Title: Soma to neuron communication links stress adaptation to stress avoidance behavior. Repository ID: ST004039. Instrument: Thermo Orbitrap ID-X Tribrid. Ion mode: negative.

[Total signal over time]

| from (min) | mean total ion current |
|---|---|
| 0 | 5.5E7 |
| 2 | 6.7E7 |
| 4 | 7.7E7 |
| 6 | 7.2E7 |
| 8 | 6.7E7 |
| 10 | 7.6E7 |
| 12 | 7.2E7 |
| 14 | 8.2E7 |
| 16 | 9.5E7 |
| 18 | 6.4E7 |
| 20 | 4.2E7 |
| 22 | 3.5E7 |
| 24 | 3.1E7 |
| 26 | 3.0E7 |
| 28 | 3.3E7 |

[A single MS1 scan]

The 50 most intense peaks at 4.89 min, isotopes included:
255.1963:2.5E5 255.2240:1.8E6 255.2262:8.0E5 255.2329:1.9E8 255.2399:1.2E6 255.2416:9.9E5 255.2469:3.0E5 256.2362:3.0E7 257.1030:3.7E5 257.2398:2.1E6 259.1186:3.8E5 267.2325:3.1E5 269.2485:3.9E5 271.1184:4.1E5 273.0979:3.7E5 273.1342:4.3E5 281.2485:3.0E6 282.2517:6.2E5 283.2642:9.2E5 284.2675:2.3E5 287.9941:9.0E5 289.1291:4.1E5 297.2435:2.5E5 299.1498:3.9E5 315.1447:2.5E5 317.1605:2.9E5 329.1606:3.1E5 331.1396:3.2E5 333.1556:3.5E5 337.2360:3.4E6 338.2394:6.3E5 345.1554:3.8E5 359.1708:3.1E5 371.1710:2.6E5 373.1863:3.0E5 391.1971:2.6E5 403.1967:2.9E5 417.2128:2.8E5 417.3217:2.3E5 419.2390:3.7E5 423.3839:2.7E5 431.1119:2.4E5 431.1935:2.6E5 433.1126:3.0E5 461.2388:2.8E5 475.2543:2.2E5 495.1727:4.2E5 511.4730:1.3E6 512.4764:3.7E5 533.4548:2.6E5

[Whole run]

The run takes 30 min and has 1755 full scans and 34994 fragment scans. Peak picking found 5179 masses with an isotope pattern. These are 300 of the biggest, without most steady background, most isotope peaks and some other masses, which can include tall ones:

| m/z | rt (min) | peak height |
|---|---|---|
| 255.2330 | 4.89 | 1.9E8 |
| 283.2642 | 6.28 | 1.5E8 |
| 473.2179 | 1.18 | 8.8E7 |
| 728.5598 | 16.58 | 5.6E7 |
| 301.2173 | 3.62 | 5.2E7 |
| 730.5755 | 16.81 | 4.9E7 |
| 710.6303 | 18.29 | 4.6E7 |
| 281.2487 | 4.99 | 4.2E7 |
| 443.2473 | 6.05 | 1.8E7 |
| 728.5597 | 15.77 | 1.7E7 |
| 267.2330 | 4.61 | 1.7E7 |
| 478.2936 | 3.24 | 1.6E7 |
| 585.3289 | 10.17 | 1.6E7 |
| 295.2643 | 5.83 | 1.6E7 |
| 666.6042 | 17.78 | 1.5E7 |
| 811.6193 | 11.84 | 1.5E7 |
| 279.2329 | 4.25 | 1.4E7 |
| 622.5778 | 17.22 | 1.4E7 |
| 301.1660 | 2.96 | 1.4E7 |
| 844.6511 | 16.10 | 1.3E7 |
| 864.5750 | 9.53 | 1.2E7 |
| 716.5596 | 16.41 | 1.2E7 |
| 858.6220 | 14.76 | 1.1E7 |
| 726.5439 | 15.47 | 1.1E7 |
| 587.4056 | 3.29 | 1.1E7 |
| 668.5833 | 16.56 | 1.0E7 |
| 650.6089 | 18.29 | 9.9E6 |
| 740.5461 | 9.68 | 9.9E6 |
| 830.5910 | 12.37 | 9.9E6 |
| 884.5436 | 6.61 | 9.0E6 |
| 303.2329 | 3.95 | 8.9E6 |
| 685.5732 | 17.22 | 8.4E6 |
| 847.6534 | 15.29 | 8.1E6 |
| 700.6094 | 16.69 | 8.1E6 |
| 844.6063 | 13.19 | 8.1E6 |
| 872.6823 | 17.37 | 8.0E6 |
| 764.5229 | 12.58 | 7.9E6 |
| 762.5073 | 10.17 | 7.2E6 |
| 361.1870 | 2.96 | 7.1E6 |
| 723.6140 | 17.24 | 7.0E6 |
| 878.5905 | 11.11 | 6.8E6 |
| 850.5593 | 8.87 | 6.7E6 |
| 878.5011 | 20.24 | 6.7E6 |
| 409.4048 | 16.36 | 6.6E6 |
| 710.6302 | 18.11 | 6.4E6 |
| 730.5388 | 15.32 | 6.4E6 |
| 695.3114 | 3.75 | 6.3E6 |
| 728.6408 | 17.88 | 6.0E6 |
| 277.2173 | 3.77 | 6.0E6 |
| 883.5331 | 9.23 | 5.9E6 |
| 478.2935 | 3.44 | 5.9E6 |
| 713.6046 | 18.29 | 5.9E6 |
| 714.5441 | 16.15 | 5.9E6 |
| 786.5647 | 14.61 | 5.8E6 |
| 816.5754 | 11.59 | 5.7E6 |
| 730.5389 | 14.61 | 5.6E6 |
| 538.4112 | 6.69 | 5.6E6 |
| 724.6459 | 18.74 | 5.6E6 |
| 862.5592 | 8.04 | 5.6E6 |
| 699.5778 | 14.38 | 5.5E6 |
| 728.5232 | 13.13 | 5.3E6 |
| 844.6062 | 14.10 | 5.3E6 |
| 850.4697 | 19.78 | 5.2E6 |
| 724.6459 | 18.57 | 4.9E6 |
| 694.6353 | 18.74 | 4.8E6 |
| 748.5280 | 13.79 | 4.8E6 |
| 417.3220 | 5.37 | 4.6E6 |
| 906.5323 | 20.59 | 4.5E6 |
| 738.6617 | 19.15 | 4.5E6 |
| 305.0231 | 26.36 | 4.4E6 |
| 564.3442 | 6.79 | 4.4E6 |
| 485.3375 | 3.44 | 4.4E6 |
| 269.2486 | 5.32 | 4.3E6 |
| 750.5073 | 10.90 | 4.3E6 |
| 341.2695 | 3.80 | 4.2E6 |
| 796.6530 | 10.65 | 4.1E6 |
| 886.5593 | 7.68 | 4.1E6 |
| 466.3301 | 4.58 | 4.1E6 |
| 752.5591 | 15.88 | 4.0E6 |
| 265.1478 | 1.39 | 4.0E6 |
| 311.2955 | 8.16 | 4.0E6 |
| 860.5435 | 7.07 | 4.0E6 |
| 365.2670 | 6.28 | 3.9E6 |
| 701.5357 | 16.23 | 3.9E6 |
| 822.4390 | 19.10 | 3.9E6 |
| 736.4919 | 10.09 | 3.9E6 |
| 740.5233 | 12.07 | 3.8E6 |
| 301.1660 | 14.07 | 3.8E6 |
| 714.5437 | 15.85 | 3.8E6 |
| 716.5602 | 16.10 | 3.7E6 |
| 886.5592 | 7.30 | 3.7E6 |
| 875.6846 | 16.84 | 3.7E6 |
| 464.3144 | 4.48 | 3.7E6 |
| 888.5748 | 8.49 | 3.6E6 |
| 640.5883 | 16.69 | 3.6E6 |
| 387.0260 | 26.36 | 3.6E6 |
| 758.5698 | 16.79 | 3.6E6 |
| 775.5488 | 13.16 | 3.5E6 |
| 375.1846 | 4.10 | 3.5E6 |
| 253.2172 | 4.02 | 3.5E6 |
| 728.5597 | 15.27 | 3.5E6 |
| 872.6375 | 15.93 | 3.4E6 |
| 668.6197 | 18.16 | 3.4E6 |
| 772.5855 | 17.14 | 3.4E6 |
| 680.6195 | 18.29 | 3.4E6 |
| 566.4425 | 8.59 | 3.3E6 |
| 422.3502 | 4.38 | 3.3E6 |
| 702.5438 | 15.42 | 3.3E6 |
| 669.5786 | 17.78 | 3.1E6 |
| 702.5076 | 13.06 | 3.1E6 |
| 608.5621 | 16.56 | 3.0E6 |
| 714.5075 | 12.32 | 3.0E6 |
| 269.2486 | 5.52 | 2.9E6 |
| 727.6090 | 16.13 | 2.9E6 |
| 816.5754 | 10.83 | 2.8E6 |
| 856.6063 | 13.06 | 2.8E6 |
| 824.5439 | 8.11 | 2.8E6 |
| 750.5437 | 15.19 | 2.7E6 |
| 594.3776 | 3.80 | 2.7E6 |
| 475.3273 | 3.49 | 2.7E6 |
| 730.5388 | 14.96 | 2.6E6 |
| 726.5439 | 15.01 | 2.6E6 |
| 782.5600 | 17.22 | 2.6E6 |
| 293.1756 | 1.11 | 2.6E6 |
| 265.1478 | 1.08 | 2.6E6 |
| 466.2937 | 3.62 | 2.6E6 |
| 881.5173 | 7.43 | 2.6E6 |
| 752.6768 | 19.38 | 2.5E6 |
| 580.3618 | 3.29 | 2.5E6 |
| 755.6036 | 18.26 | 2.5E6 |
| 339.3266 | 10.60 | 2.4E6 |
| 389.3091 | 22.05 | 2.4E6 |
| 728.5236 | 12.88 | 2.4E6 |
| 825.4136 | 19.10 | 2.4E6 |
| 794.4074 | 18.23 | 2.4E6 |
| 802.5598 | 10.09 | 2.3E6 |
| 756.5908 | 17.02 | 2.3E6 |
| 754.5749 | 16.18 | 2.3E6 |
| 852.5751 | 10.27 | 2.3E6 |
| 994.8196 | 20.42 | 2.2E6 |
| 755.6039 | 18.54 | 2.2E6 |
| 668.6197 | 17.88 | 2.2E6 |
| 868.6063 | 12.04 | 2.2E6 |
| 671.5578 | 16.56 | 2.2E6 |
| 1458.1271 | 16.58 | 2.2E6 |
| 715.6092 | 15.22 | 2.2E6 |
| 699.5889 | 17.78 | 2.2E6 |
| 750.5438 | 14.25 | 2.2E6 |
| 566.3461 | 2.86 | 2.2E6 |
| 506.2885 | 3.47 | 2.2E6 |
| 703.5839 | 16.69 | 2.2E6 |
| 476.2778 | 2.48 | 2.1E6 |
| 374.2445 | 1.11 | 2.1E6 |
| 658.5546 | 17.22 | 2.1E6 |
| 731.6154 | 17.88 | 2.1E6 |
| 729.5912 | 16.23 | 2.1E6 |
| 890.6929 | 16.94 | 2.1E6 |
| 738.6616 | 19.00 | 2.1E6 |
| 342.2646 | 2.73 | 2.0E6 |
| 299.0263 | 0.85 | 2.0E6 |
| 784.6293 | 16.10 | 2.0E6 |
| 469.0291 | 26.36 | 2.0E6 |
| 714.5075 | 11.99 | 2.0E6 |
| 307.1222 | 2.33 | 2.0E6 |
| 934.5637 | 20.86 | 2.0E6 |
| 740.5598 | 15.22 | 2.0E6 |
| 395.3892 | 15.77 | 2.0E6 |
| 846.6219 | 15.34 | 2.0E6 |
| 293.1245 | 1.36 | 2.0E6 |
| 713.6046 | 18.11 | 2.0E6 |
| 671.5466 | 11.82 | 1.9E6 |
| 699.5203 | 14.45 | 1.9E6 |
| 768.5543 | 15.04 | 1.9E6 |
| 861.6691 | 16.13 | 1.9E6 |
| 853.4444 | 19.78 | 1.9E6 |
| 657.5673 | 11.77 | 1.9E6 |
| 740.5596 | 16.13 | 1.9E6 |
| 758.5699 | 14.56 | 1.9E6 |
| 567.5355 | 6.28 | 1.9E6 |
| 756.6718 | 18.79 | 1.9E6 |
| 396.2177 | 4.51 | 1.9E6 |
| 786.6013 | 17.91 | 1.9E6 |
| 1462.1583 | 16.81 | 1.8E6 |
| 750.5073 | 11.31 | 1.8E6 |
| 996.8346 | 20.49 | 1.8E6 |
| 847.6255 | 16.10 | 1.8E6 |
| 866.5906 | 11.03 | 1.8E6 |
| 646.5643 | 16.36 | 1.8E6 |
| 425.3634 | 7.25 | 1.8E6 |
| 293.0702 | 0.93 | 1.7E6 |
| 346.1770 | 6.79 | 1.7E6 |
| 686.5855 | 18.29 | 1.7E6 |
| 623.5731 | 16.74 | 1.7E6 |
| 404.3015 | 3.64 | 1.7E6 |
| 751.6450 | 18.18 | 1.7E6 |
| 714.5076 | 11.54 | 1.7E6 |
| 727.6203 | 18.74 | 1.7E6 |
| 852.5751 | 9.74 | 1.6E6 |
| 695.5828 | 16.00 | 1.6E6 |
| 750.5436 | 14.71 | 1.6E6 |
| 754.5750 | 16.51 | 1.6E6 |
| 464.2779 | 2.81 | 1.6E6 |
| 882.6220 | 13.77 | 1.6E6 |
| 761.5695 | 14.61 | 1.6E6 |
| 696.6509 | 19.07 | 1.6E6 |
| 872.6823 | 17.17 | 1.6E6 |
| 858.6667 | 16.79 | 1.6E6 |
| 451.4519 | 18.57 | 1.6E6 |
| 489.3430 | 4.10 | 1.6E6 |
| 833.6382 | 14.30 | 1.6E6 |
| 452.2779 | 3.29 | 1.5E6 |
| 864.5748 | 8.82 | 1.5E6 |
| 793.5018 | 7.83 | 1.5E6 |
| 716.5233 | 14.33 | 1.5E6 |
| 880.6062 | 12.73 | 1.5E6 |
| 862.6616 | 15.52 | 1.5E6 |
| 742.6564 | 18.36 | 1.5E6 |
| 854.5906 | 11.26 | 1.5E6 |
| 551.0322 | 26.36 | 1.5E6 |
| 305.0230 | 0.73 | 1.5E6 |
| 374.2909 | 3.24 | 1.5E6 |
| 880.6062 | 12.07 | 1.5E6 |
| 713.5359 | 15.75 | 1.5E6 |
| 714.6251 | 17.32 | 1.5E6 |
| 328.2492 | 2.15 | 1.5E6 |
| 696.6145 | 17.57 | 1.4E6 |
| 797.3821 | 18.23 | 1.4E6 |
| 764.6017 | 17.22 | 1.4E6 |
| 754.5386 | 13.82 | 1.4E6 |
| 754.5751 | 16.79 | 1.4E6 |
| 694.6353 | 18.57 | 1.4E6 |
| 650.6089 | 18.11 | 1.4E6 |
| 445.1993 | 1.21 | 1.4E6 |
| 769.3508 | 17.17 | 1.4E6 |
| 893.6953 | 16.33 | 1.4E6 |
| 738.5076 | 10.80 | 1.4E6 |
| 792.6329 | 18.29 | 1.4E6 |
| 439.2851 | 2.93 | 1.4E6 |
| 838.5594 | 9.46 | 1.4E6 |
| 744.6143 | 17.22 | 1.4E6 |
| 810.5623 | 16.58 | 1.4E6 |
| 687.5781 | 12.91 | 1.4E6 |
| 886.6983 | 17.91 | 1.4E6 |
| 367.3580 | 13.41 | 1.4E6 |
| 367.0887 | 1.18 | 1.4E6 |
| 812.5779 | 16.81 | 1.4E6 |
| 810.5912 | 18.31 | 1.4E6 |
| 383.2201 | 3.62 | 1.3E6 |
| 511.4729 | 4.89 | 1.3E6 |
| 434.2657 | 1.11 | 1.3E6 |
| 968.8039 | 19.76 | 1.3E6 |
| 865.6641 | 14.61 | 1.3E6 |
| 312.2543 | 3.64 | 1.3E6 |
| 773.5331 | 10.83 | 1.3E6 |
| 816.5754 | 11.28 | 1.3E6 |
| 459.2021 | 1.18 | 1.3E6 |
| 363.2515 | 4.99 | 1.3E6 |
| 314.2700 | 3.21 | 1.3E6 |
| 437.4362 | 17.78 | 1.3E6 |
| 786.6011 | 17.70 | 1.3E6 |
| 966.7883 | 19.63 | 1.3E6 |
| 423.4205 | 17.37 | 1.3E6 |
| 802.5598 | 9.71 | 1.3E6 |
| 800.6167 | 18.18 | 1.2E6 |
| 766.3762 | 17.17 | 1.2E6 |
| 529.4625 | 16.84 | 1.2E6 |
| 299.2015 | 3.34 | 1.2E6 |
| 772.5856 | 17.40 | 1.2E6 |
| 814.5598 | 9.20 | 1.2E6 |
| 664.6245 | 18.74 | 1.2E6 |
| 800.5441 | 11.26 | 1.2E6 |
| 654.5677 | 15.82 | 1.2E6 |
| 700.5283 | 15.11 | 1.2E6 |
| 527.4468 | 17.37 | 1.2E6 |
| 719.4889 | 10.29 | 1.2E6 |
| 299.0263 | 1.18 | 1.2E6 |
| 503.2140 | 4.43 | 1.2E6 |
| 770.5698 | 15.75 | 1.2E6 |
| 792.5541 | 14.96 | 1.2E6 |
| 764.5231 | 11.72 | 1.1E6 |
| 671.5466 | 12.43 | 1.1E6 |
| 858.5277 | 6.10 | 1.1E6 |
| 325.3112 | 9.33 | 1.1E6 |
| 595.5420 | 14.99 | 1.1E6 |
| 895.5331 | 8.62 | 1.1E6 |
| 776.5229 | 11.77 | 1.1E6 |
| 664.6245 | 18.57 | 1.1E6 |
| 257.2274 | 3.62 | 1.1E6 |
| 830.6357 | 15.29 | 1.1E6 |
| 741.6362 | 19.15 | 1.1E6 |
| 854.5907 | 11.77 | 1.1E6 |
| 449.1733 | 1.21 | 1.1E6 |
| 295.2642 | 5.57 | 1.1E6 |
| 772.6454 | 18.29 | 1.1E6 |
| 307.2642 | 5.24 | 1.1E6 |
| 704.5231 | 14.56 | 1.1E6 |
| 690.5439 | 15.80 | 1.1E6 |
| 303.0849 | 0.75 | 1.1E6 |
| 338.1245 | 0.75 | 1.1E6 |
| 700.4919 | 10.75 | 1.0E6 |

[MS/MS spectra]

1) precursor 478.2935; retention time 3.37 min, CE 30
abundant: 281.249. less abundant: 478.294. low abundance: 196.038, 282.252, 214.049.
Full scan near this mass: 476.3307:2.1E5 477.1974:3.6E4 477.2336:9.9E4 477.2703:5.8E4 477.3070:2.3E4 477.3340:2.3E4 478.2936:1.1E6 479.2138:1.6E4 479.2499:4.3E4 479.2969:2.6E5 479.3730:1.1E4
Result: Fragments are those of a lysophosphatidylethanolamine. Mass fits LPE 18:1, C23H46NO7P, as [M-H]-. The chain is known only by its carbons and double bonds.
Peak formulas, by exact mass: 196.038: C5H11NO5P- | 281.249: C18H33O2- | 478.294: C23H45NO7P- (precursor)

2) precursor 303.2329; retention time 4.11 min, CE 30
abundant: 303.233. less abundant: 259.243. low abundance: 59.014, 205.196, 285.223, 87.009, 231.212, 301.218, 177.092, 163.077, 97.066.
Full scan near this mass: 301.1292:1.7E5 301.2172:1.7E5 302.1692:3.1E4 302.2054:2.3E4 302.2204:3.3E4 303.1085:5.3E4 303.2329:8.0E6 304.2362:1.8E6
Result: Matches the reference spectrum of FA 20:4: C20H32O2, ion [M-H]-. Double-bond position and branching are not determined. (fatty acid).
Peak formulas, by exact mass: 59.014: C2H3O2- | 163.077: C10H11O2- | 177.092: C11H13O2- | 205.196: C15H25- (C5H6O2 lost) | 231.212: C17H27- (C3H4O2 lost) | 259.243: C19H31- (CO2 lost) | 285.223: C20H29O- (H2O lost) | 303.233: C20H31O2- (precursor)

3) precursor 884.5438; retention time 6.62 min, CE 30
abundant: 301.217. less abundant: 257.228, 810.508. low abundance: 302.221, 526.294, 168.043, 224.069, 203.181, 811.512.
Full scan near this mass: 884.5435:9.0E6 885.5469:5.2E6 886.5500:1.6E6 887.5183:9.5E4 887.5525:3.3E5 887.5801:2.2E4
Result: PC 20:5_20:5, C48H76NO8P, [M+CH3COO]-; phosphatidylcholine by its class-specific fragments.
Peak formulas, by exact mass: 168.043: C4H11NO4P- | 257.228: C19H29- | 301.217: C20H29O2- | 526.294: C27H45NO7P- | 810.508: C47H73NO8P- (C3H6O2 lost)

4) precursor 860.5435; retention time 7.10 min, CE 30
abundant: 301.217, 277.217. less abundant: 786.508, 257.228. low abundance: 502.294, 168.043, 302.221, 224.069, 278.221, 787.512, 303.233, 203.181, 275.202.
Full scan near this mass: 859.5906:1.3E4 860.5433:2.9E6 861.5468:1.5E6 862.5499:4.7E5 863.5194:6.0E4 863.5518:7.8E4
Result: [M+CH3COO]- of PC 18:3_20:5, C46H76NO8P (rule-based lipid annotation).
Peak formulas, by exact mass: 168.043: C4H11NO4P- | 224.069: C7H15NO5P- | 257.228: C19H29- | 277.217: C18H29O2- | 301.217: C20H29O2- | 502.294: C25H45NO7P- | 786.508: C45H73NO8P- (C3H6O2 lost)

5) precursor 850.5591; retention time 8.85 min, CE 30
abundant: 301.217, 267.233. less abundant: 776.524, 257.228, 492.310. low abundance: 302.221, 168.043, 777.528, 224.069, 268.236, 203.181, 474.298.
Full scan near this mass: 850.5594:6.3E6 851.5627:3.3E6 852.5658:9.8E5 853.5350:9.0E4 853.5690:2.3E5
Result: Fragments are those of a phosphatidylcholine. Mass fits PC 17:1_20:5, C45H78NO8P, as [M+CH3COO]-.
Peak formulas, by exact mass: 168.043: C4H11NO4P- | 224.069: C7H15NO5P- | 257.228: C19H29- | 267.233: C17H31O2- | 301.217: C20H29O2- | 492.310: C24H47NO7P- | 776.524: C44H75NO8P- (C3H6O2 lost)

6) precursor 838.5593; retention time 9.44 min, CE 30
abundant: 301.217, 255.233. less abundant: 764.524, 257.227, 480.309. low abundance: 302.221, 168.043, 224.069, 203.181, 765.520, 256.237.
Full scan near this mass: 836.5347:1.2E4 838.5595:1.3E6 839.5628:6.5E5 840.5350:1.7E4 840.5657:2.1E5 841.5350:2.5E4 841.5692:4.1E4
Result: phosphatidylcholine; PC 16:0_20:5; C44H78NO8P; [M+CH3COO]-.
Peak formulas, by exact mass: 168.043: C4H11NO4P- | 203.181: C15H23- | 224.069: C7H15NO5P- | 255.233: C16H31O2- | 257.227: C19H29- | 301.217: C20H29O2- | 480.309: C23H47NO7P- | 764.524: C43H75NO8P- (C3H6O2 lost)

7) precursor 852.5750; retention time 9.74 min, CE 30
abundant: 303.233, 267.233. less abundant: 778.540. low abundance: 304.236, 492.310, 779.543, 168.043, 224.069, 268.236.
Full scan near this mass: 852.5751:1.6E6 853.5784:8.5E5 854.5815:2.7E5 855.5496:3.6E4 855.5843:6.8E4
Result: The fragments point to phosphatidylcholine: PC 17:1_20:4, C45H80NO8P, [M+CH3COO]-.
Peak formulas, by exact mass: 267.233: C17H31O2- | 303.233: C20H31O2- | 492.310: C24H47NO7P- | 778.540: C44H77NO8P- (C3H6O2 lost)

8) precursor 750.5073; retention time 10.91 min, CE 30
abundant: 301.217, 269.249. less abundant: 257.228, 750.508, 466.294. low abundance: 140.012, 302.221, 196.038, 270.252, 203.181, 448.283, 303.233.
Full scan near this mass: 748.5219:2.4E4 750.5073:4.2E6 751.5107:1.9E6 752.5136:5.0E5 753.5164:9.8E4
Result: Fragments are those of a phosphatidylethanolamine. Mass fits PE 17:0_20:5, C42H74NO8P, as [M-H]-.
Peak formulas, by exact mass: 140.012: C2H7NO4P- | 196.038: C5H11NO5P- | 257.228: C19H29- | 269.249: C17H33O2- | 301.217: C20H29O2- | 466.294: C22H45NO7P- | 750.508: C42H73NO8P- (precursor)

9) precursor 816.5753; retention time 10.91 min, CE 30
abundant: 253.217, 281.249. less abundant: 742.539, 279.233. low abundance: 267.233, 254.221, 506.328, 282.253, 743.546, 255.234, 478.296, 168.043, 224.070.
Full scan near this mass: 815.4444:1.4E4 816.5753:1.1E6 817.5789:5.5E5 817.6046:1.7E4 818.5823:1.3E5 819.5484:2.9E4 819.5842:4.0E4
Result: Lipid: PC 16:1_18:1 (C42H80NO8P, [M+CH3COO]-). Double-bond positions are not determined.
Peak formulas, by exact mass: 253.217: C16H29O2- | 267.233: C17H31O2- | 279.233: C18H31O2- | 281.249: C18H33O2- | 742.539: C41H77NO8P- (C3H6O2 lost)

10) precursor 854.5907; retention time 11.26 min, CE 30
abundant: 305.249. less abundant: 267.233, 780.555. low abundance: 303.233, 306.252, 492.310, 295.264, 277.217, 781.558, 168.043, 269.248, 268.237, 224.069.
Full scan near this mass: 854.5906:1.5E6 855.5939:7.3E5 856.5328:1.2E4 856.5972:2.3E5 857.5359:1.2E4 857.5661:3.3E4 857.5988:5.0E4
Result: phosphatidylcholine; PC 17:1_20:3; C45H82NO8P; [M+CH3COO]-. Double-bond positions are not determined.
Peak formulas, by exact mass: 267.233: C17H31O2- | 277.217: C18H29O2- | 295.264: C19H35O2- | 303.233: C20H31O2- | 305.249: C20H33O2- | 492.310: C24H47NO7P- | 780.555: C44H79NO8P- (C3H6O2 lost)

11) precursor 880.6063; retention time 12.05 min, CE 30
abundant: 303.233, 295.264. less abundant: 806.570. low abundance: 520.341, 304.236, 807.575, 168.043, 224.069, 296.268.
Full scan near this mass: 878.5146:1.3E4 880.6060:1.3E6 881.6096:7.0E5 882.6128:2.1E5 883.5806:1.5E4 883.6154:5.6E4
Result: phosphatidylcholine; PC 19:1_20:4; C47H84NO8P; [M+CH3COO]-. Chain lengths come from the fragments; sn-positions and double-bond positions are open.
Peak formulas, by exact mass: 295.264: C19H35O2- | 303.233: C20H31O2- | 520.341: C26H51NO7P- | 806.570: C46H81NO8P- (C3H6O2 lost)

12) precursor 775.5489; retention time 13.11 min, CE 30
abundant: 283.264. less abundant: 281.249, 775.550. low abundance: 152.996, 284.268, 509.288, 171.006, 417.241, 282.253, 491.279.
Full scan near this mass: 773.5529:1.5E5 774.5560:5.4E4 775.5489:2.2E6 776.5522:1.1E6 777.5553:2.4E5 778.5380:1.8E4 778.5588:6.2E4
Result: phosphatidylglycerol (or its isomer BMP); PG 18:0_18:1; C42H81O10P; [M-H]-. Double-bond positions are not determined.
Peak formulas, by exact mass: 152.996: C3H6O5P- | 281.249: C18H33O2- | 283.264: C18H35O2- | 775.550: C42H80O10P- (precursor)

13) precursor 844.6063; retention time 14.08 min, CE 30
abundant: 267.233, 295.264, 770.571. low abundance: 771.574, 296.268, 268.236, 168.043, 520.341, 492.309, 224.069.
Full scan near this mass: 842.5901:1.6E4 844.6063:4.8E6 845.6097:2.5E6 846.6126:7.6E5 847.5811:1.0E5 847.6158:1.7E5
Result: PC 17:1_19:1, C44H84NO8P, [M+CH3COO]-; phosphatidylcholine by its class-specific fragments. Double-bond positions are not determined.
Peak formulas, by exact mass: 168.043: C4H11NO4P- | 267.233: C17H31O2- | 295.264: C19H35O2- | 492.309: C24H47NO7P- | 520.341: C26H51NO7P- | 770.571: C43H81NO8P- (C3H6O2 lost)

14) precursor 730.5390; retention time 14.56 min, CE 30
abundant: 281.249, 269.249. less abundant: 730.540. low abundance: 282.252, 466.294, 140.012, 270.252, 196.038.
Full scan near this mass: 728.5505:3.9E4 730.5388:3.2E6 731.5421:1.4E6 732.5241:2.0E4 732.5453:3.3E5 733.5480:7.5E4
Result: PE 17:0_18:1, C40H78NO8P, [M-H]-; phosphatidylethanolamine by its class-specific fragments. Chain lengths come from the fragments; sn-positions and double-bond positions are open.
Peak formulas, by exact mass: 269.249: C17H33O2- | 281.249: C18H33O2- | 466.294: C22H45NO7P- | 730.540: C40H77NO8P- (precursor)

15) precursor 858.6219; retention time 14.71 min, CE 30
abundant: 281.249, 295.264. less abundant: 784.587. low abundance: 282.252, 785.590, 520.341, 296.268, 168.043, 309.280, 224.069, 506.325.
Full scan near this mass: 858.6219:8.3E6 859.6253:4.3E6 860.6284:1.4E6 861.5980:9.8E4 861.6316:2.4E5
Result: The fragments point to phosphatidylcholine: PC 18:1_19:1, C45H86NO8P, [M+CH3COO]-. Chain lengths come from the fragments; sn-positions and double-bond positions are open.
Peak formulas, by exact mass: 281.249: C18H33O2- | 295.264: C19H35O2- | 520.341: C26H51NO7P- | 784.587: C44H83NO8P- (C3H6O2 lost)

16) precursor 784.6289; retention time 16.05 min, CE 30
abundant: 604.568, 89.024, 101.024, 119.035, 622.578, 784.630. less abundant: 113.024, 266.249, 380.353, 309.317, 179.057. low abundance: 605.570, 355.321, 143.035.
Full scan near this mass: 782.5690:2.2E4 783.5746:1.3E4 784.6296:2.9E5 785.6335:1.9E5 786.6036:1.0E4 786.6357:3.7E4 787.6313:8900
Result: Lipid HexCer 39:1;O3 (C45H87NO9, [M-H]-); chains and positions are not fixed. Estimated probability 0.92.
Peak formulas, by exact mass: 89.024: C3H5O3- | 101.024: C4H5O3- | 113.024: C5H5O3- | 119.035: C4H7O4- | 143.035: C6H7O4- | 179.057: C6H11O6- | 266.249: C17H32NO- | 309.317: C21H41O- | 355.321: C22H43O3- | 380.353: C24H46NO2- | 604.568: C39H74NO3- | 622.578: C39H76NO4- | 784.630: C45H86NO9- (precursor)

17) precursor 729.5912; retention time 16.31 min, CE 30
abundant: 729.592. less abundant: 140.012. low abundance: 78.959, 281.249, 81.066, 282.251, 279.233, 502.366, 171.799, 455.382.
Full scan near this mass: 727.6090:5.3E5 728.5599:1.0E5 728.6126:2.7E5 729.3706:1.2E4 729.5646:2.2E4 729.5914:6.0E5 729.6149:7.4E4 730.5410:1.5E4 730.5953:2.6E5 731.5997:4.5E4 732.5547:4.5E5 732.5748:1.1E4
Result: Lipid PE-Cer 39:1;O2 (C41H83N2O6P, [M-H]-); chains and positions are not fixed. Estimated probability 0.96.
Peak formulas, by exact mass: 78.959: O3P- | 140.012: C2H7NO4P- | 281.249: C18H33O2- | 729.592: C41H82N2O6P- (precursor)

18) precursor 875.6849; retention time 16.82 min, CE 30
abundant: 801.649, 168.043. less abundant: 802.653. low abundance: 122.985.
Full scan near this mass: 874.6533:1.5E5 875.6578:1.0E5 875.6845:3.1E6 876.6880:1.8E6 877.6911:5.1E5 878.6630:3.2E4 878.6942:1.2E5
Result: Probably SM 41:1;O3, C46H93N2O7P, as [M+CH3COO]-. Estimated probability 0.86.
Peak formulas, by exact mass: 168.043: C4H11NO4P- | 801.649: C45H90N2O7P- (C3H6O2 lost)

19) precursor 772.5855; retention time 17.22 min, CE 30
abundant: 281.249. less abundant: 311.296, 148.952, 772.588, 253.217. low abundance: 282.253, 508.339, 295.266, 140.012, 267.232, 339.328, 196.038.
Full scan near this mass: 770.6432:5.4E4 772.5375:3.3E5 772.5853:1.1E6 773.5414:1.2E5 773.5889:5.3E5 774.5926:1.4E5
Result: [M-H]- of PE 18:1_20:0, C43H84NO8P (rule-based lipid annotation). Chain lengths come from the fragments; sn-positions and double-bond positions are open.
Peak formulas, by exact mass: 148.952: C2NO5P-• | 253.217: C16H29O2- | 281.249: C18H33O2- | 311.296: C20H39O2- | 772.588: C43H83NO8P- (precursor)

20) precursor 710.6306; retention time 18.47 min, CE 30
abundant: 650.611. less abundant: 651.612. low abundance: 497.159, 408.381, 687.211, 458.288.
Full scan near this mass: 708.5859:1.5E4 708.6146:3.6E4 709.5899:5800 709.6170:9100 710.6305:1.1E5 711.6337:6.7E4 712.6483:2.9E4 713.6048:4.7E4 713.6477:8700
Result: Tentatively the lipid Cer 42:1;O3 (C42H83NO4, [M+HCOO]-). This scan alone may not settle the call. Estimated probability 0.67.
Peak formulas, by exact mass: 650.611: C41H80NO4- (C2H4O2 lost)

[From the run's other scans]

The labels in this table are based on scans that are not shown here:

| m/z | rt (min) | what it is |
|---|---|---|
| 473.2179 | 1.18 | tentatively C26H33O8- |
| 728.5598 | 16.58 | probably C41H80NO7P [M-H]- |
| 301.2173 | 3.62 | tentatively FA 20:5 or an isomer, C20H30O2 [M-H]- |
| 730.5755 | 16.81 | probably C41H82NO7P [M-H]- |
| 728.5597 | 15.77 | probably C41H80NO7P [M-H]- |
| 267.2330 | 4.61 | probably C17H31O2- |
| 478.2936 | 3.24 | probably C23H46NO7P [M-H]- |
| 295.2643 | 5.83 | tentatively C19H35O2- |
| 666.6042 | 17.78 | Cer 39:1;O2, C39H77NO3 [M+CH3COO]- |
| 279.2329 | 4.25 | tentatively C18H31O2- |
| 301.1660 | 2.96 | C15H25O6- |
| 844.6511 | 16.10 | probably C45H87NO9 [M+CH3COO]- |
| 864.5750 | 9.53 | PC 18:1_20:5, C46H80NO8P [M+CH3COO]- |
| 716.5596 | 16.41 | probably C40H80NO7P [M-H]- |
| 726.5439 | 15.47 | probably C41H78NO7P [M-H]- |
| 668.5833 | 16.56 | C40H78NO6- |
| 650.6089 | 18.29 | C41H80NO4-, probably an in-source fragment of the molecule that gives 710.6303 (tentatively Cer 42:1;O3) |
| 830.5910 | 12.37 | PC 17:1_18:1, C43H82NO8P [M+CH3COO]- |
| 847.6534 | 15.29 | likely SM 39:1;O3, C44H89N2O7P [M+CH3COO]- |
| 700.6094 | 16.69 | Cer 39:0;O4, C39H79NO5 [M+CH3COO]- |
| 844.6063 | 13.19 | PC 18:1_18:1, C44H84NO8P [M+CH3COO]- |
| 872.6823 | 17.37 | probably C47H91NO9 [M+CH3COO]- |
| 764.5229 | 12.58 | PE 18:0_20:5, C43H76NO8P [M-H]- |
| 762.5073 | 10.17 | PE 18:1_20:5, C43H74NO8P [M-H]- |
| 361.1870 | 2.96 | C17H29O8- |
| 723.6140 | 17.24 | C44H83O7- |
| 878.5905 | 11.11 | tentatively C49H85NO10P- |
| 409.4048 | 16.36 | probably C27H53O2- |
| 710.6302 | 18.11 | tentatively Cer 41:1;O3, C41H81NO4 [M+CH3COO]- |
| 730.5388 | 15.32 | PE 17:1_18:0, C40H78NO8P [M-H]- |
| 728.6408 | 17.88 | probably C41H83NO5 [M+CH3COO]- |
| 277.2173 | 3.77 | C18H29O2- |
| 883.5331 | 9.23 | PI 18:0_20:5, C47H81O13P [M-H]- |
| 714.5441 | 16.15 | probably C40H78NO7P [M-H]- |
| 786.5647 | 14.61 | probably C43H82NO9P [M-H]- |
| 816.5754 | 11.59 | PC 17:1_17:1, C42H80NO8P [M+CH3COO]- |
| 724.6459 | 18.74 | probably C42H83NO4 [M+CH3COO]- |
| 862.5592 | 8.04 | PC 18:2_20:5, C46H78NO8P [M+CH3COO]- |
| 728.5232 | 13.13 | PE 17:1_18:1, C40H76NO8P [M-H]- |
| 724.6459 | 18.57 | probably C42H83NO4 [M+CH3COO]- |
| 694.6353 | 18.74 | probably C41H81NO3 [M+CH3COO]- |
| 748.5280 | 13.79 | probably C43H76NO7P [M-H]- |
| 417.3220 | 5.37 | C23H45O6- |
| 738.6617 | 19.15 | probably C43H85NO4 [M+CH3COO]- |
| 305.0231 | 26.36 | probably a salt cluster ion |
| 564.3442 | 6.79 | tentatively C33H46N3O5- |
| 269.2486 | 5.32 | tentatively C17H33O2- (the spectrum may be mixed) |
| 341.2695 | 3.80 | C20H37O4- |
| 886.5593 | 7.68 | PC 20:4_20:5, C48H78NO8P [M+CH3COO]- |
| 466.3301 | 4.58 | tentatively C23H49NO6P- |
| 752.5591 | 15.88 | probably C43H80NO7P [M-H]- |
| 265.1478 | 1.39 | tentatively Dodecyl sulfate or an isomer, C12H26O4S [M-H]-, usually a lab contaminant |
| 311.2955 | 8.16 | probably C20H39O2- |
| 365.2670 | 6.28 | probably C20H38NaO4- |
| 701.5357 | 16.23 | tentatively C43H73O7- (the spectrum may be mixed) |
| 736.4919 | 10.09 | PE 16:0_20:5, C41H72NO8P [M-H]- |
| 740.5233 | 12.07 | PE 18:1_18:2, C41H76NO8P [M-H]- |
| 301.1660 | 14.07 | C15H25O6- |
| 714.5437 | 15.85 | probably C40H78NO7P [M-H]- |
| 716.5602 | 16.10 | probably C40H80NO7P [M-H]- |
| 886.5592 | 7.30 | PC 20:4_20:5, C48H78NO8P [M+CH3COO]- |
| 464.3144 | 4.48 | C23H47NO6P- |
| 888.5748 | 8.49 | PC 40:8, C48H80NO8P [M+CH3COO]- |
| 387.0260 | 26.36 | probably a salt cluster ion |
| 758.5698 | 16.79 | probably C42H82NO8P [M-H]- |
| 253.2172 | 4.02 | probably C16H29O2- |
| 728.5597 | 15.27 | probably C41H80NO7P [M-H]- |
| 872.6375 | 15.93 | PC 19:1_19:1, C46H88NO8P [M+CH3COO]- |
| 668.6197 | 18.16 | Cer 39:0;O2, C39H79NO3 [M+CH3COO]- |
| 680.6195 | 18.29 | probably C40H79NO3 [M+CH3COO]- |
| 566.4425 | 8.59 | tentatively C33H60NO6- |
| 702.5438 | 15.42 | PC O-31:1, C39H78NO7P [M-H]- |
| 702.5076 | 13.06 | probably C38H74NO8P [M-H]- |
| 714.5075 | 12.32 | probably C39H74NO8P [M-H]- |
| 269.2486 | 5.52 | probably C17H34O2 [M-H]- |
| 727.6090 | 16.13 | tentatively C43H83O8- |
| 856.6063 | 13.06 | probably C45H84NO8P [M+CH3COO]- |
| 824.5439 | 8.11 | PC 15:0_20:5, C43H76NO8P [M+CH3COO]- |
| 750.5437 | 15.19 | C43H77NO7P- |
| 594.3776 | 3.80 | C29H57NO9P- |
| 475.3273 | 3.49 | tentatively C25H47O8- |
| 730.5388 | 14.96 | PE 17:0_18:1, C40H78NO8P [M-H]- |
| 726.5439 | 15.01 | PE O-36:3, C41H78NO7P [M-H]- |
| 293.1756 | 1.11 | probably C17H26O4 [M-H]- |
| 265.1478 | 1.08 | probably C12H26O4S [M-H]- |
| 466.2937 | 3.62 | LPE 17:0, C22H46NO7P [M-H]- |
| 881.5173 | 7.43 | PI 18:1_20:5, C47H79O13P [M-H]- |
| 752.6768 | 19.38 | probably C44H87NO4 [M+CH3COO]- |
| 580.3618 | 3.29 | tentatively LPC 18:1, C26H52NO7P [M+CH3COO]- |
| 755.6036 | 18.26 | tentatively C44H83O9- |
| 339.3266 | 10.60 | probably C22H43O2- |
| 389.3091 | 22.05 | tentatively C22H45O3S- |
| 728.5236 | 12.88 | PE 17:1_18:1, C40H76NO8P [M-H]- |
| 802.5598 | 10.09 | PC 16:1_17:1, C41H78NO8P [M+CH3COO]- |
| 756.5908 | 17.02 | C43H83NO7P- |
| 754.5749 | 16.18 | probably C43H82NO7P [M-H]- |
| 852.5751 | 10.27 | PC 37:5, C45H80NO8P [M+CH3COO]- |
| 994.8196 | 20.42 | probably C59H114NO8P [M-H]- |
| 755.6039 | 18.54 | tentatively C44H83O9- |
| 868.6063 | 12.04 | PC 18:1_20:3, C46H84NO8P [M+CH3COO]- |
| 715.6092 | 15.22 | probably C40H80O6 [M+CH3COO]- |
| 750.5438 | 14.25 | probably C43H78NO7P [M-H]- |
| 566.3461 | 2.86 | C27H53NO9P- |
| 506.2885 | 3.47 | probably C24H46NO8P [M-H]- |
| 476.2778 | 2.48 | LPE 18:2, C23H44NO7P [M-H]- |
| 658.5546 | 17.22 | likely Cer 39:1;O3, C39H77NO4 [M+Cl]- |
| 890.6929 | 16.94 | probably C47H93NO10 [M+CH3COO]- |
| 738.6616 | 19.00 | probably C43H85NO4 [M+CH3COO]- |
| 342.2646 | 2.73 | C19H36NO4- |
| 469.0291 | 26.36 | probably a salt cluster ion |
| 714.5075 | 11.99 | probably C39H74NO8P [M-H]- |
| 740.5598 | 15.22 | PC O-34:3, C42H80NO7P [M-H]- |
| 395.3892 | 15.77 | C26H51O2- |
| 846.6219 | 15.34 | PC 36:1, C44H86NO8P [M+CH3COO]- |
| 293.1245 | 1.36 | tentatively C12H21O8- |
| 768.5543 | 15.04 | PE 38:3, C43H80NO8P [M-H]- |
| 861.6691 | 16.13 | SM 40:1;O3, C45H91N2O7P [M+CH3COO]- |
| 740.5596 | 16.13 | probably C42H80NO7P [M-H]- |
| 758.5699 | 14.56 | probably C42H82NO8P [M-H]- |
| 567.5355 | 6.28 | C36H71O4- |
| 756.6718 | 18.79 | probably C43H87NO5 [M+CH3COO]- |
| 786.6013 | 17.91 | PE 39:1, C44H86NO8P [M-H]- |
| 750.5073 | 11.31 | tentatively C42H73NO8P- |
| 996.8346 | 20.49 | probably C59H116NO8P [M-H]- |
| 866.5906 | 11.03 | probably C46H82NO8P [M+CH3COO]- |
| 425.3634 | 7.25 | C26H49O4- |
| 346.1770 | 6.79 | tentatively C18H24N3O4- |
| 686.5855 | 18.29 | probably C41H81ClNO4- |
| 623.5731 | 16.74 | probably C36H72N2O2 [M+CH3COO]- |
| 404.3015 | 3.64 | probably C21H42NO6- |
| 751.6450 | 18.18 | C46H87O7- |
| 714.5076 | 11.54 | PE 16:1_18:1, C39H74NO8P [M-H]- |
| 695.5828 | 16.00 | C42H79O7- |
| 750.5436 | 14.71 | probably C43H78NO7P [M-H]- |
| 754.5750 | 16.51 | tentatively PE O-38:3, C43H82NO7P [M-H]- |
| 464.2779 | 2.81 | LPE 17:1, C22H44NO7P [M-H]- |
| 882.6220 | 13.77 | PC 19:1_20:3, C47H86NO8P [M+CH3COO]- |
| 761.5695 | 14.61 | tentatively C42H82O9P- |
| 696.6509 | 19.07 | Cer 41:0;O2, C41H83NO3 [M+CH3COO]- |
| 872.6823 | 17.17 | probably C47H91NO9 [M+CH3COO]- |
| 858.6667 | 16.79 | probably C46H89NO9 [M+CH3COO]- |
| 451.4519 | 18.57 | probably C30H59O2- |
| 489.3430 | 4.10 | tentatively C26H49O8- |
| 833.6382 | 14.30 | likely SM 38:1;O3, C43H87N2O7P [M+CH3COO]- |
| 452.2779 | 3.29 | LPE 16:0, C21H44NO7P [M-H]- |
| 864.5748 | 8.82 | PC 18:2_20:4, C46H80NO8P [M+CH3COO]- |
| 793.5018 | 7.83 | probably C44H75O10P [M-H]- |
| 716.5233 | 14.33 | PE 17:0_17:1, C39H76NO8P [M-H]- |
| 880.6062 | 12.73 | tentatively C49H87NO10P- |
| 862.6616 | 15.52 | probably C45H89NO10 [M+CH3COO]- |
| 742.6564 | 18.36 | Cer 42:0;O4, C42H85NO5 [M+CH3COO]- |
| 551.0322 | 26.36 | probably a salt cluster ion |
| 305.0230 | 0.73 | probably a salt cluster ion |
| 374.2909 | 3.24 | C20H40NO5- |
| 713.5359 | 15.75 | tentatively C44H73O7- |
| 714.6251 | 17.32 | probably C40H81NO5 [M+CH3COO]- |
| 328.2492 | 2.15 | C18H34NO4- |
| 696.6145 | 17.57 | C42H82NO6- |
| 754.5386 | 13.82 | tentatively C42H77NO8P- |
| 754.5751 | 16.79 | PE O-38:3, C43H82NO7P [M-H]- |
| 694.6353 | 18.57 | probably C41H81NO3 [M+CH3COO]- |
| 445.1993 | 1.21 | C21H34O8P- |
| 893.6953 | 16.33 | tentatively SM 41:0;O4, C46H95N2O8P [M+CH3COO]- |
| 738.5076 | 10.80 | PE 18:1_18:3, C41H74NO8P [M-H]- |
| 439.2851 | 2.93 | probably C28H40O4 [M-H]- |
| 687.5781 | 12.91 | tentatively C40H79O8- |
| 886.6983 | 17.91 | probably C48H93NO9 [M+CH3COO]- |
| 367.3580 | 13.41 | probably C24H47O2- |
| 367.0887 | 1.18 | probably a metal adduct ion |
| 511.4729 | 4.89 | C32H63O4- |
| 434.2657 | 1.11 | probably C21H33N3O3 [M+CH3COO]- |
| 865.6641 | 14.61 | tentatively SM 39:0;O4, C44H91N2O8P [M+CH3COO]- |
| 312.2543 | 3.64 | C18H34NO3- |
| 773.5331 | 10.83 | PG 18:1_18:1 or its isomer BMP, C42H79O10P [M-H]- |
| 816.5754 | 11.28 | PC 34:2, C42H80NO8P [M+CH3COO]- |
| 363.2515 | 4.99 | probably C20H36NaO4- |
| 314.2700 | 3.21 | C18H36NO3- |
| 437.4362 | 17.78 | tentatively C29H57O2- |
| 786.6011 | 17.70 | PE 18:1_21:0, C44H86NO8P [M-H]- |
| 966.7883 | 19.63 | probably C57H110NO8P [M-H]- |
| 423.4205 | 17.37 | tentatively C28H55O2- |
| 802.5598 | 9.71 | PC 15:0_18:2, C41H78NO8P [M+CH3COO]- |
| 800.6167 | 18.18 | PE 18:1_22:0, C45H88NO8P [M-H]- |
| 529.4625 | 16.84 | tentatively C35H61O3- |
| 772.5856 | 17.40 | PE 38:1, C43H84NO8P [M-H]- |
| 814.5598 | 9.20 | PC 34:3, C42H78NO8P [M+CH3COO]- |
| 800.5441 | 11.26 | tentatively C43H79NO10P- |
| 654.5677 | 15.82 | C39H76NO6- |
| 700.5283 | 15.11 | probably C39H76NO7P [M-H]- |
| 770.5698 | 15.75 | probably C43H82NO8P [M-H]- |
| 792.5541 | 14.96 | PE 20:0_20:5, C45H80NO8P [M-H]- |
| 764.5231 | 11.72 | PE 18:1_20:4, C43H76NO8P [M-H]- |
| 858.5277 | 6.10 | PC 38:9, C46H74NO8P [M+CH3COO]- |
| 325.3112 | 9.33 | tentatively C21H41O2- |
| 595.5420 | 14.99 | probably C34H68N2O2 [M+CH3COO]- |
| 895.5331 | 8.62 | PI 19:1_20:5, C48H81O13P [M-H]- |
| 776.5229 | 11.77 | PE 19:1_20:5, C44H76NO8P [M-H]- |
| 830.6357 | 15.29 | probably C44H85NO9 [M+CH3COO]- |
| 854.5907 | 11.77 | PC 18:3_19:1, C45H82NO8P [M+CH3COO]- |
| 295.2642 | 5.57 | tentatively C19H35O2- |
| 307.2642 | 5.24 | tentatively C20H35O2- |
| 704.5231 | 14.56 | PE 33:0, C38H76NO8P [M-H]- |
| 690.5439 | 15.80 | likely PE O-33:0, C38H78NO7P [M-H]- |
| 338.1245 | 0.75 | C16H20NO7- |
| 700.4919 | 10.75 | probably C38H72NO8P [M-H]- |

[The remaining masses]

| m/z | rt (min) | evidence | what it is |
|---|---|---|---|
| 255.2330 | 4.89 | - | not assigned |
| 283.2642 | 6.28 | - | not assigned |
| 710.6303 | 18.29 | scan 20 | tentatively Cer 42:1;O3, C42H83NO4 [M+HCOO]- |
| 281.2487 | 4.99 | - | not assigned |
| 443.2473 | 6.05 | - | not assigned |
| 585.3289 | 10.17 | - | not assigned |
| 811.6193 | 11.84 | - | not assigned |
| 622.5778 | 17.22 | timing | probably [M-H]- of the molecule that gives 658.5546 (likely Cer 39:1;O3) |
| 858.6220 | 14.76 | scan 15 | PC 18:1_19:1, C45H86NO8P [M+CH3COO]- |
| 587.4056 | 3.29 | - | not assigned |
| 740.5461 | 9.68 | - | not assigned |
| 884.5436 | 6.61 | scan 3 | PC 20:5_20:5, C48H76NO8P [M+CH3COO]- |
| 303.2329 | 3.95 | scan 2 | putatively FA 20:4, C20H32O2 [M-H]- |
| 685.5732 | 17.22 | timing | probably [M+NO3]- of the molecule that gives 658.5546 (likely Cer 39:1;O3) |
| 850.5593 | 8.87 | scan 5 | PC 17:1_20:5, C45H78NO8P [M+CH3COO]- |
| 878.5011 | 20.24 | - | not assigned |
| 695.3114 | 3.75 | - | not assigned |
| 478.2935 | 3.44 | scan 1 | LPE 18:1, C23H46NO7P [M-H]- |
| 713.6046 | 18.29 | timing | probably [M+NO3]- of the molecule that gives 686.5855 (C41H81NO4) |
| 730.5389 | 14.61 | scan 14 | PE 17:0_18:1, C40H78NO8P [M-H]- |
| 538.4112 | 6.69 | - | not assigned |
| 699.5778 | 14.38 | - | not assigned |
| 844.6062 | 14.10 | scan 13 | PC 17:1_19:1, C44H84NO8P [M+CH3COO]- |
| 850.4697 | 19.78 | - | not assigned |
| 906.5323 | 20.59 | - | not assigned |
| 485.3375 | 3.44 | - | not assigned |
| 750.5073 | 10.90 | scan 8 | PE 17:0_20:5, C42H74NO8P [M-H]- |
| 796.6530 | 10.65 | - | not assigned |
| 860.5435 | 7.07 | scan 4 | PC 18:3_20:5, C46H76NO8P [M+CH3COO]- |
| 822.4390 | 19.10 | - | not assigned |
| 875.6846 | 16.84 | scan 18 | likely SM 41:1;O3, C46H93N2O7P [M+CH3COO]- |
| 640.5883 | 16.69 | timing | probably [M-H]- of the molecule that gives 700.6094 (Cer 39:0;O4) |
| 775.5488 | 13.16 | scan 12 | PG 18:0_18:1 or its isomer BMP, C42H81O10P [M-H]- |
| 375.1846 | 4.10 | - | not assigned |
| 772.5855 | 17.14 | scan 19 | PE 18:1_20:0, C43H84NO8P [M-H]- |
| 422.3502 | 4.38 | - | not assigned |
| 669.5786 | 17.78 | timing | probably [M+NO3]- of the molecule that gives 666.6042 (Cer 39:1;O2) |
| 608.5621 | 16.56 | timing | probably [M-H]- of the molecule that gives 668.5833 (C38H75NO4) |
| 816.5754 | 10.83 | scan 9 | PC 16:1_18:1, C42H80NO8P [M+CH3COO]- |
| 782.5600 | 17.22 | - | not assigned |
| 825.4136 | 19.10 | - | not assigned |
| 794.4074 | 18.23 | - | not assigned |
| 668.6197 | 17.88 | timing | probably [M-H]- of the molecule that gives 728.6408 (C41H83NO5) |
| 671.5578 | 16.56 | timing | probably [M+NO3]- of the molecule that gives 668.5833 (C38H75NO4) |
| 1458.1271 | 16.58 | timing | probably [2M-H]- of the molecule that gives 728.5598 (C41H80NO7P) |
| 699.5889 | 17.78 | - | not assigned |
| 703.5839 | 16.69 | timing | probably [M+NO3]- of the molecule that gives 700.6094 (Cer 39:0;O4) |
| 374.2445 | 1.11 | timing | probably [M-H]- of the molecule that gives 434.2657 (C21H33N3O3) |
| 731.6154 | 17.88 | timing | probably [M+NO3]- of the molecule that gives 728.6408 (C41H83NO5) |
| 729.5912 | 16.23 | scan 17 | PE-Cer 39:1;O2, C41H83N2O6P [M-H]- |
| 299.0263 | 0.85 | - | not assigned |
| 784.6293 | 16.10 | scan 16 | HexCer 39:1;O3, C45H87NO9 [M-H]- |
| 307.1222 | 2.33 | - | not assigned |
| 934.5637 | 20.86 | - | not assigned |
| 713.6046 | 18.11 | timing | probably [M+NO3]- of the molecule that gives 710.6302 (tentatively Cer 41:1;O3) |
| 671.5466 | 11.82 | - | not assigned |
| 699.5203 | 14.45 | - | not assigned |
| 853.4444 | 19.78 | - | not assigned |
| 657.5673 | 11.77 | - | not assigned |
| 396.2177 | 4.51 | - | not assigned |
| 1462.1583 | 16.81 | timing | probably [2M-H]- of the molecule that gives 730.5755 (C41H82NO7P) |
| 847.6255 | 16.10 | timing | probably [M+NO3]- of the molecule that gives 784.6293 (HexCer 39:1;O3) |
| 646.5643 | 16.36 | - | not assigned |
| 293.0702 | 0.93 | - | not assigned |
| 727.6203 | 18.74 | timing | probably [M+NO3]- of the molecule that gives 724.6459 (C42H83NO4) |
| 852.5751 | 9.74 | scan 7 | PC 17:1_20:4, C45H80NO8P [M+CH3COO]- |
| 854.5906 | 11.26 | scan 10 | PC 17:1_20:3, C45H82NO8P [M+CH3COO]- |
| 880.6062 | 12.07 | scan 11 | PC 19:1_20:4, C47H84NO8P [M+CH3COO]- |
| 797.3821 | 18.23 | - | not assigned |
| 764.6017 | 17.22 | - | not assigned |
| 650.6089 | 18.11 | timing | probably [M-H]- of the molecule that gives 710.6302 (tentatively Cer 41:1;O3) |
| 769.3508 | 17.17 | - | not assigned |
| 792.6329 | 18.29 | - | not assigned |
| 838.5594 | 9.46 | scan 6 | PC 16:0_20:5, C44H78NO8P [M+CH3COO]- |
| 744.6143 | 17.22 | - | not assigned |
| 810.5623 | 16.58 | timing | probably [M-H+CH3COONa]- of the molecule that gives 728.5598 (C41H80NO7P) |
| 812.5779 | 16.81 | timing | probably [M-H+CH3COONa]- of the molecule that gives 730.5755 (C41H82NO7P) |
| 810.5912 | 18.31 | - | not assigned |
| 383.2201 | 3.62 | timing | probably [M-H+CH3COONa]- of the molecule that gives 301.2173 (tentatively FA 20:5 or an isomer) |
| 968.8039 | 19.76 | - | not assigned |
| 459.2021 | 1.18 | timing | probably [M+HCOO]- of the molecule that gives 473.2179 (tentatively C24H30O6) |
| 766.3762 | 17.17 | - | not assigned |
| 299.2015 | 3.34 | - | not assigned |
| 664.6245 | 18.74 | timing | probably [M-H]- of the molecule that gives 724.6459 (C42H83NO4) |
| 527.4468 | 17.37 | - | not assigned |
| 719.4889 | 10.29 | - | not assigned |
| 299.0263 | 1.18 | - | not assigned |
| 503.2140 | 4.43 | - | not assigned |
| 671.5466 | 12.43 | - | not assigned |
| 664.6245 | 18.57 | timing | probably [M-H]- of the molecule that gives 724.6459 (C42H83NO4) |
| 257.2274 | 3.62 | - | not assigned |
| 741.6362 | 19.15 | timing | probably [M+NO3]- of the molecule that gives 738.6617 (C43H85NO4) |
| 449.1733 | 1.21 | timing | probably [M+Cl]- of the molecule that gives 473.2179 (tentatively C24H30O6) |
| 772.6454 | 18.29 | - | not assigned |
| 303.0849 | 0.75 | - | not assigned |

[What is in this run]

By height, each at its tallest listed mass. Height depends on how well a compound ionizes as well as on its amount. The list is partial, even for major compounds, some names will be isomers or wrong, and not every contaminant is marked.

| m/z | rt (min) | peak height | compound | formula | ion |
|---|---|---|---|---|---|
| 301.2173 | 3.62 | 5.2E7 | tentatively FA 20:5 or an isomer | C20H30O2 | [M-H]- |
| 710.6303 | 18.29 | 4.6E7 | tentatively Cer 42:1;O3 | C42H83NO4 | [M+HCOO]- |
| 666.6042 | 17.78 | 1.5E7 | Cer 39:1;O2 | C39H77NO3 | [M+CH3COO]- |
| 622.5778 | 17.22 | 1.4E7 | likely Cer 39:1;O3 | C39H77NO4 | probably [M-H]- |
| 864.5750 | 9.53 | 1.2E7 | PC 18:1_20:5 | C46H80NO8P | [M+CH3COO]- |
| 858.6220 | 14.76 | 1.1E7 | PC 18:1_19:1 | C45H86NO8P | [M+CH3COO]- |
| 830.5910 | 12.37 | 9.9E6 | PC 17:1_18:1 | C43H82NO8P | [M+CH3COO]- |
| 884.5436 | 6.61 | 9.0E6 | PC 20:5_20:5 | C48H76NO8P | [M+CH3COO]- |
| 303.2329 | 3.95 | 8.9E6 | putatively FA 20:4 | C20H32O2 | [M-H]- |
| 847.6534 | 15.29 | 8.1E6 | likely SM 39:1;O3 | C44H89N2O7P | [M+CH3COO]- |
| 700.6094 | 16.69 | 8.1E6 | Cer 39:0;O4 | C39H79NO5 | [M+CH3COO]- |
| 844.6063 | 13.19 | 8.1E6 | PC 18:1_18:1 | C44H84NO8P | [M+CH3COO]- |
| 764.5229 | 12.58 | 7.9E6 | PE 18:0_20:5 | C43H76NO8P | [M-H]- |
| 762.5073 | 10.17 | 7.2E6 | PE 18:1_20:5 | C43H74NO8P | [M-H]- |
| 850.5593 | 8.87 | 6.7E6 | PC 17:1_20:5 | C45H78NO8P | [M+CH3COO]- |
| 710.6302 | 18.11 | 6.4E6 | tentatively Cer 41:1;O3 | C41H81NO4 | [M+CH3COO]- |
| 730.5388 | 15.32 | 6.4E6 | PE 17:1_18:0 | C40H78NO8P | [M-H]- |
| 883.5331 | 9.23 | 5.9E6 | PI 18:0_20:5 | C47H81O13P | [M-H]- |
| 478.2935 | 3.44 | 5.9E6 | LPE 18:1 | C23H46NO7P | [M-H]- |
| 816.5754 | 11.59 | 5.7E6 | PC 17:1_17:1 | C42H80NO8P | [M+CH3COO]- |
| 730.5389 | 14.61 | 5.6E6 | PE 17:0_18:1 | C40H78NO8P | [M-H]- |
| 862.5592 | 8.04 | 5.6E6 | PC 18:2_20:5 | C46H78NO8P | [M+CH3COO]- |
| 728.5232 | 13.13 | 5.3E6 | PE 17:1_18:1 | C40H76NO8P | [M-H]- |
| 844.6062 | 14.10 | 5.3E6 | PC 17:1_19:1 | C44H84NO8P | [M+CH3COO]- |
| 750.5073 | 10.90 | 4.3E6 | PE 17:0_20:5 | C42H74NO8P | [M-H]- |
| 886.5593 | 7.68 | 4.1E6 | PC 20:4_20:5 | C48H78NO8P | [M+CH3COO]- |
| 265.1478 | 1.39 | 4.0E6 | tentatively Dodecyl sulfate or an isomer, usually a lab contaminant | C12H26O4S | [M-H]- |
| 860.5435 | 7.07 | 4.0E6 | PC 18:3_20:5 | C46H76NO8P | [M+CH3COO]- |
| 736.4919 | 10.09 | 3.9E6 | PE 16:0_20:5 | C41H72NO8P | [M-H]- |
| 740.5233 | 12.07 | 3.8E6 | PE 18:1_18:2 | C41H76NO8P | [M-H]- |
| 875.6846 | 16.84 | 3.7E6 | likely SM 41:1;O3 | C46H93N2O7P | [M+CH3COO]- |
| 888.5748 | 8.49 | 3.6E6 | PC 40:8 | C48H80NO8P | [M+CH3COO]- |
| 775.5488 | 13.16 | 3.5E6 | PG 18:0_18:1 or its isomer BMP | C42H81O10P | [M-H]- |
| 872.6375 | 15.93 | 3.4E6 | PC 19:1_19:1 | C46H88NO8P | [M+CH3COO]- |
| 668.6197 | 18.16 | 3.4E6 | Cer 39:0;O2 | C39H79NO3 | [M+CH3COO]- |
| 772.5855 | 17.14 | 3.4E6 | PE 18:1_20:0 | C43H84NO8P | [M-H]- |
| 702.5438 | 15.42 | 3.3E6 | PC O-31:1 | C39H78NO7P | [M-H]- |
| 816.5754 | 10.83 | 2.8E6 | PC 16:1_18:1 | C42H80NO8P | [M+CH3COO]- |
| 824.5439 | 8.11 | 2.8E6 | PC 15:0_20:5 | C43H76NO8P | [M+CH3COO]- |
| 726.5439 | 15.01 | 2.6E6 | PE O-36:3 | C41H78NO7P | [M-H]- |
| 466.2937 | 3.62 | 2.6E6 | LPE 17:0 | C22H46NO7P | [M-H]- |
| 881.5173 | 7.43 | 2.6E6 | PI 18:1_20:5 | C47H79O13P | [M-H]- |
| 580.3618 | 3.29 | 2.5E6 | tentatively LPC 18:1 | C26H52NO7P | [M+CH3COO]- |
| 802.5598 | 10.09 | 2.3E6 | PC 16:1_17:1 | C41H78NO8P | [M+CH3COO]- |
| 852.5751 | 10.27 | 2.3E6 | PC 37:5 | C45H80NO8P | [M+CH3COO]- |
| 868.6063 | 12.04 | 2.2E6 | PC 18:1_20:3 | C46H84NO8P | [M+CH3COO]- |
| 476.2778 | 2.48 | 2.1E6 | LPE 18:2 | C23H44NO7P | [M-H]- |
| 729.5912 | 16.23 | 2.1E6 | PE-Cer 39:1;O2 | C41H83N2O6P | [M-H]- |
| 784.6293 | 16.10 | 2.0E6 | HexCer 39:1;O3 | C45H87NO9 | [M-H]- |
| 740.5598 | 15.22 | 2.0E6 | PC O-34:3 | C42H80NO7P | [M-H]- |
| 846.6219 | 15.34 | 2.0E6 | PC 36:1 | C44H86NO8P | [M+CH3COO]- |
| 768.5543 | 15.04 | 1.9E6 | PE 38:3 | C43H80NO8P | [M-H]- |
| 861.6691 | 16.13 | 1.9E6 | SM 40:1;O3 | C45H91N2O7P | [M+CH3COO]- |
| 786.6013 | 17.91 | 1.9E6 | PE 39:1 | C44H86NO8P | [M-H]- |
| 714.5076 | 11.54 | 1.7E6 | PE 16:1_18:1 | C39H74NO8P | [M-H]- |
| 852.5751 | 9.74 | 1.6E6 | PC 17:1_20:4 | C45H80NO8P | [M+CH3COO]- |
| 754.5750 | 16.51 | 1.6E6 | tentatively PE O-38:3 | C43H82NO7P | [M-H]- |
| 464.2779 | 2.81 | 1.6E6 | LPE 17:1 | C22H44NO7P | [M-H]- |
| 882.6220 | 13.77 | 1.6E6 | PC 19:1_20:3 | C47H86NO8P | [M+CH3COO]- |
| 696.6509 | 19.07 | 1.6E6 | Cer 41:0;O2 | C41H83NO3 | [M+CH3COO]- |
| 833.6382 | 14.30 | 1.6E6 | likely SM 38:1;O3 | C43H87N2O7P | [M+CH3COO]- |
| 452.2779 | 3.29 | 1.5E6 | LPE 16:0 | C21H44NO7P | [M-H]- |
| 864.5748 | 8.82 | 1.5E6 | PC 18:2_20:4 | C46H80NO8P | [M+CH3COO]- |
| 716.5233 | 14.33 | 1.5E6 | PE 17:0_17:1 | C39H76NO8P | [M-H]- |
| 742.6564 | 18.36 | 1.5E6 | Cer 42:0;O4 | C42H85NO5 | [M+CH3COO]- |
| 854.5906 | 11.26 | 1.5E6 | PC 17:1_20:3 | C45H82NO8P | [M+CH3COO]- |
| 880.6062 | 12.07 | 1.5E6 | PC 19:1_20:4 | C47H84NO8P | [M+CH3COO]- |
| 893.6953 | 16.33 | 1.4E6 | tentatively SM 41:0;O4 | C46H95N2O8P | [M+CH3COO]- |
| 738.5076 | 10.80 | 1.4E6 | PE 18:1_18:3 | C41H74NO8P | [M-H]- |
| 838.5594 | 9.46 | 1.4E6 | PC 16:0_20:5 | C44H78NO8P | [M+CH3COO]- |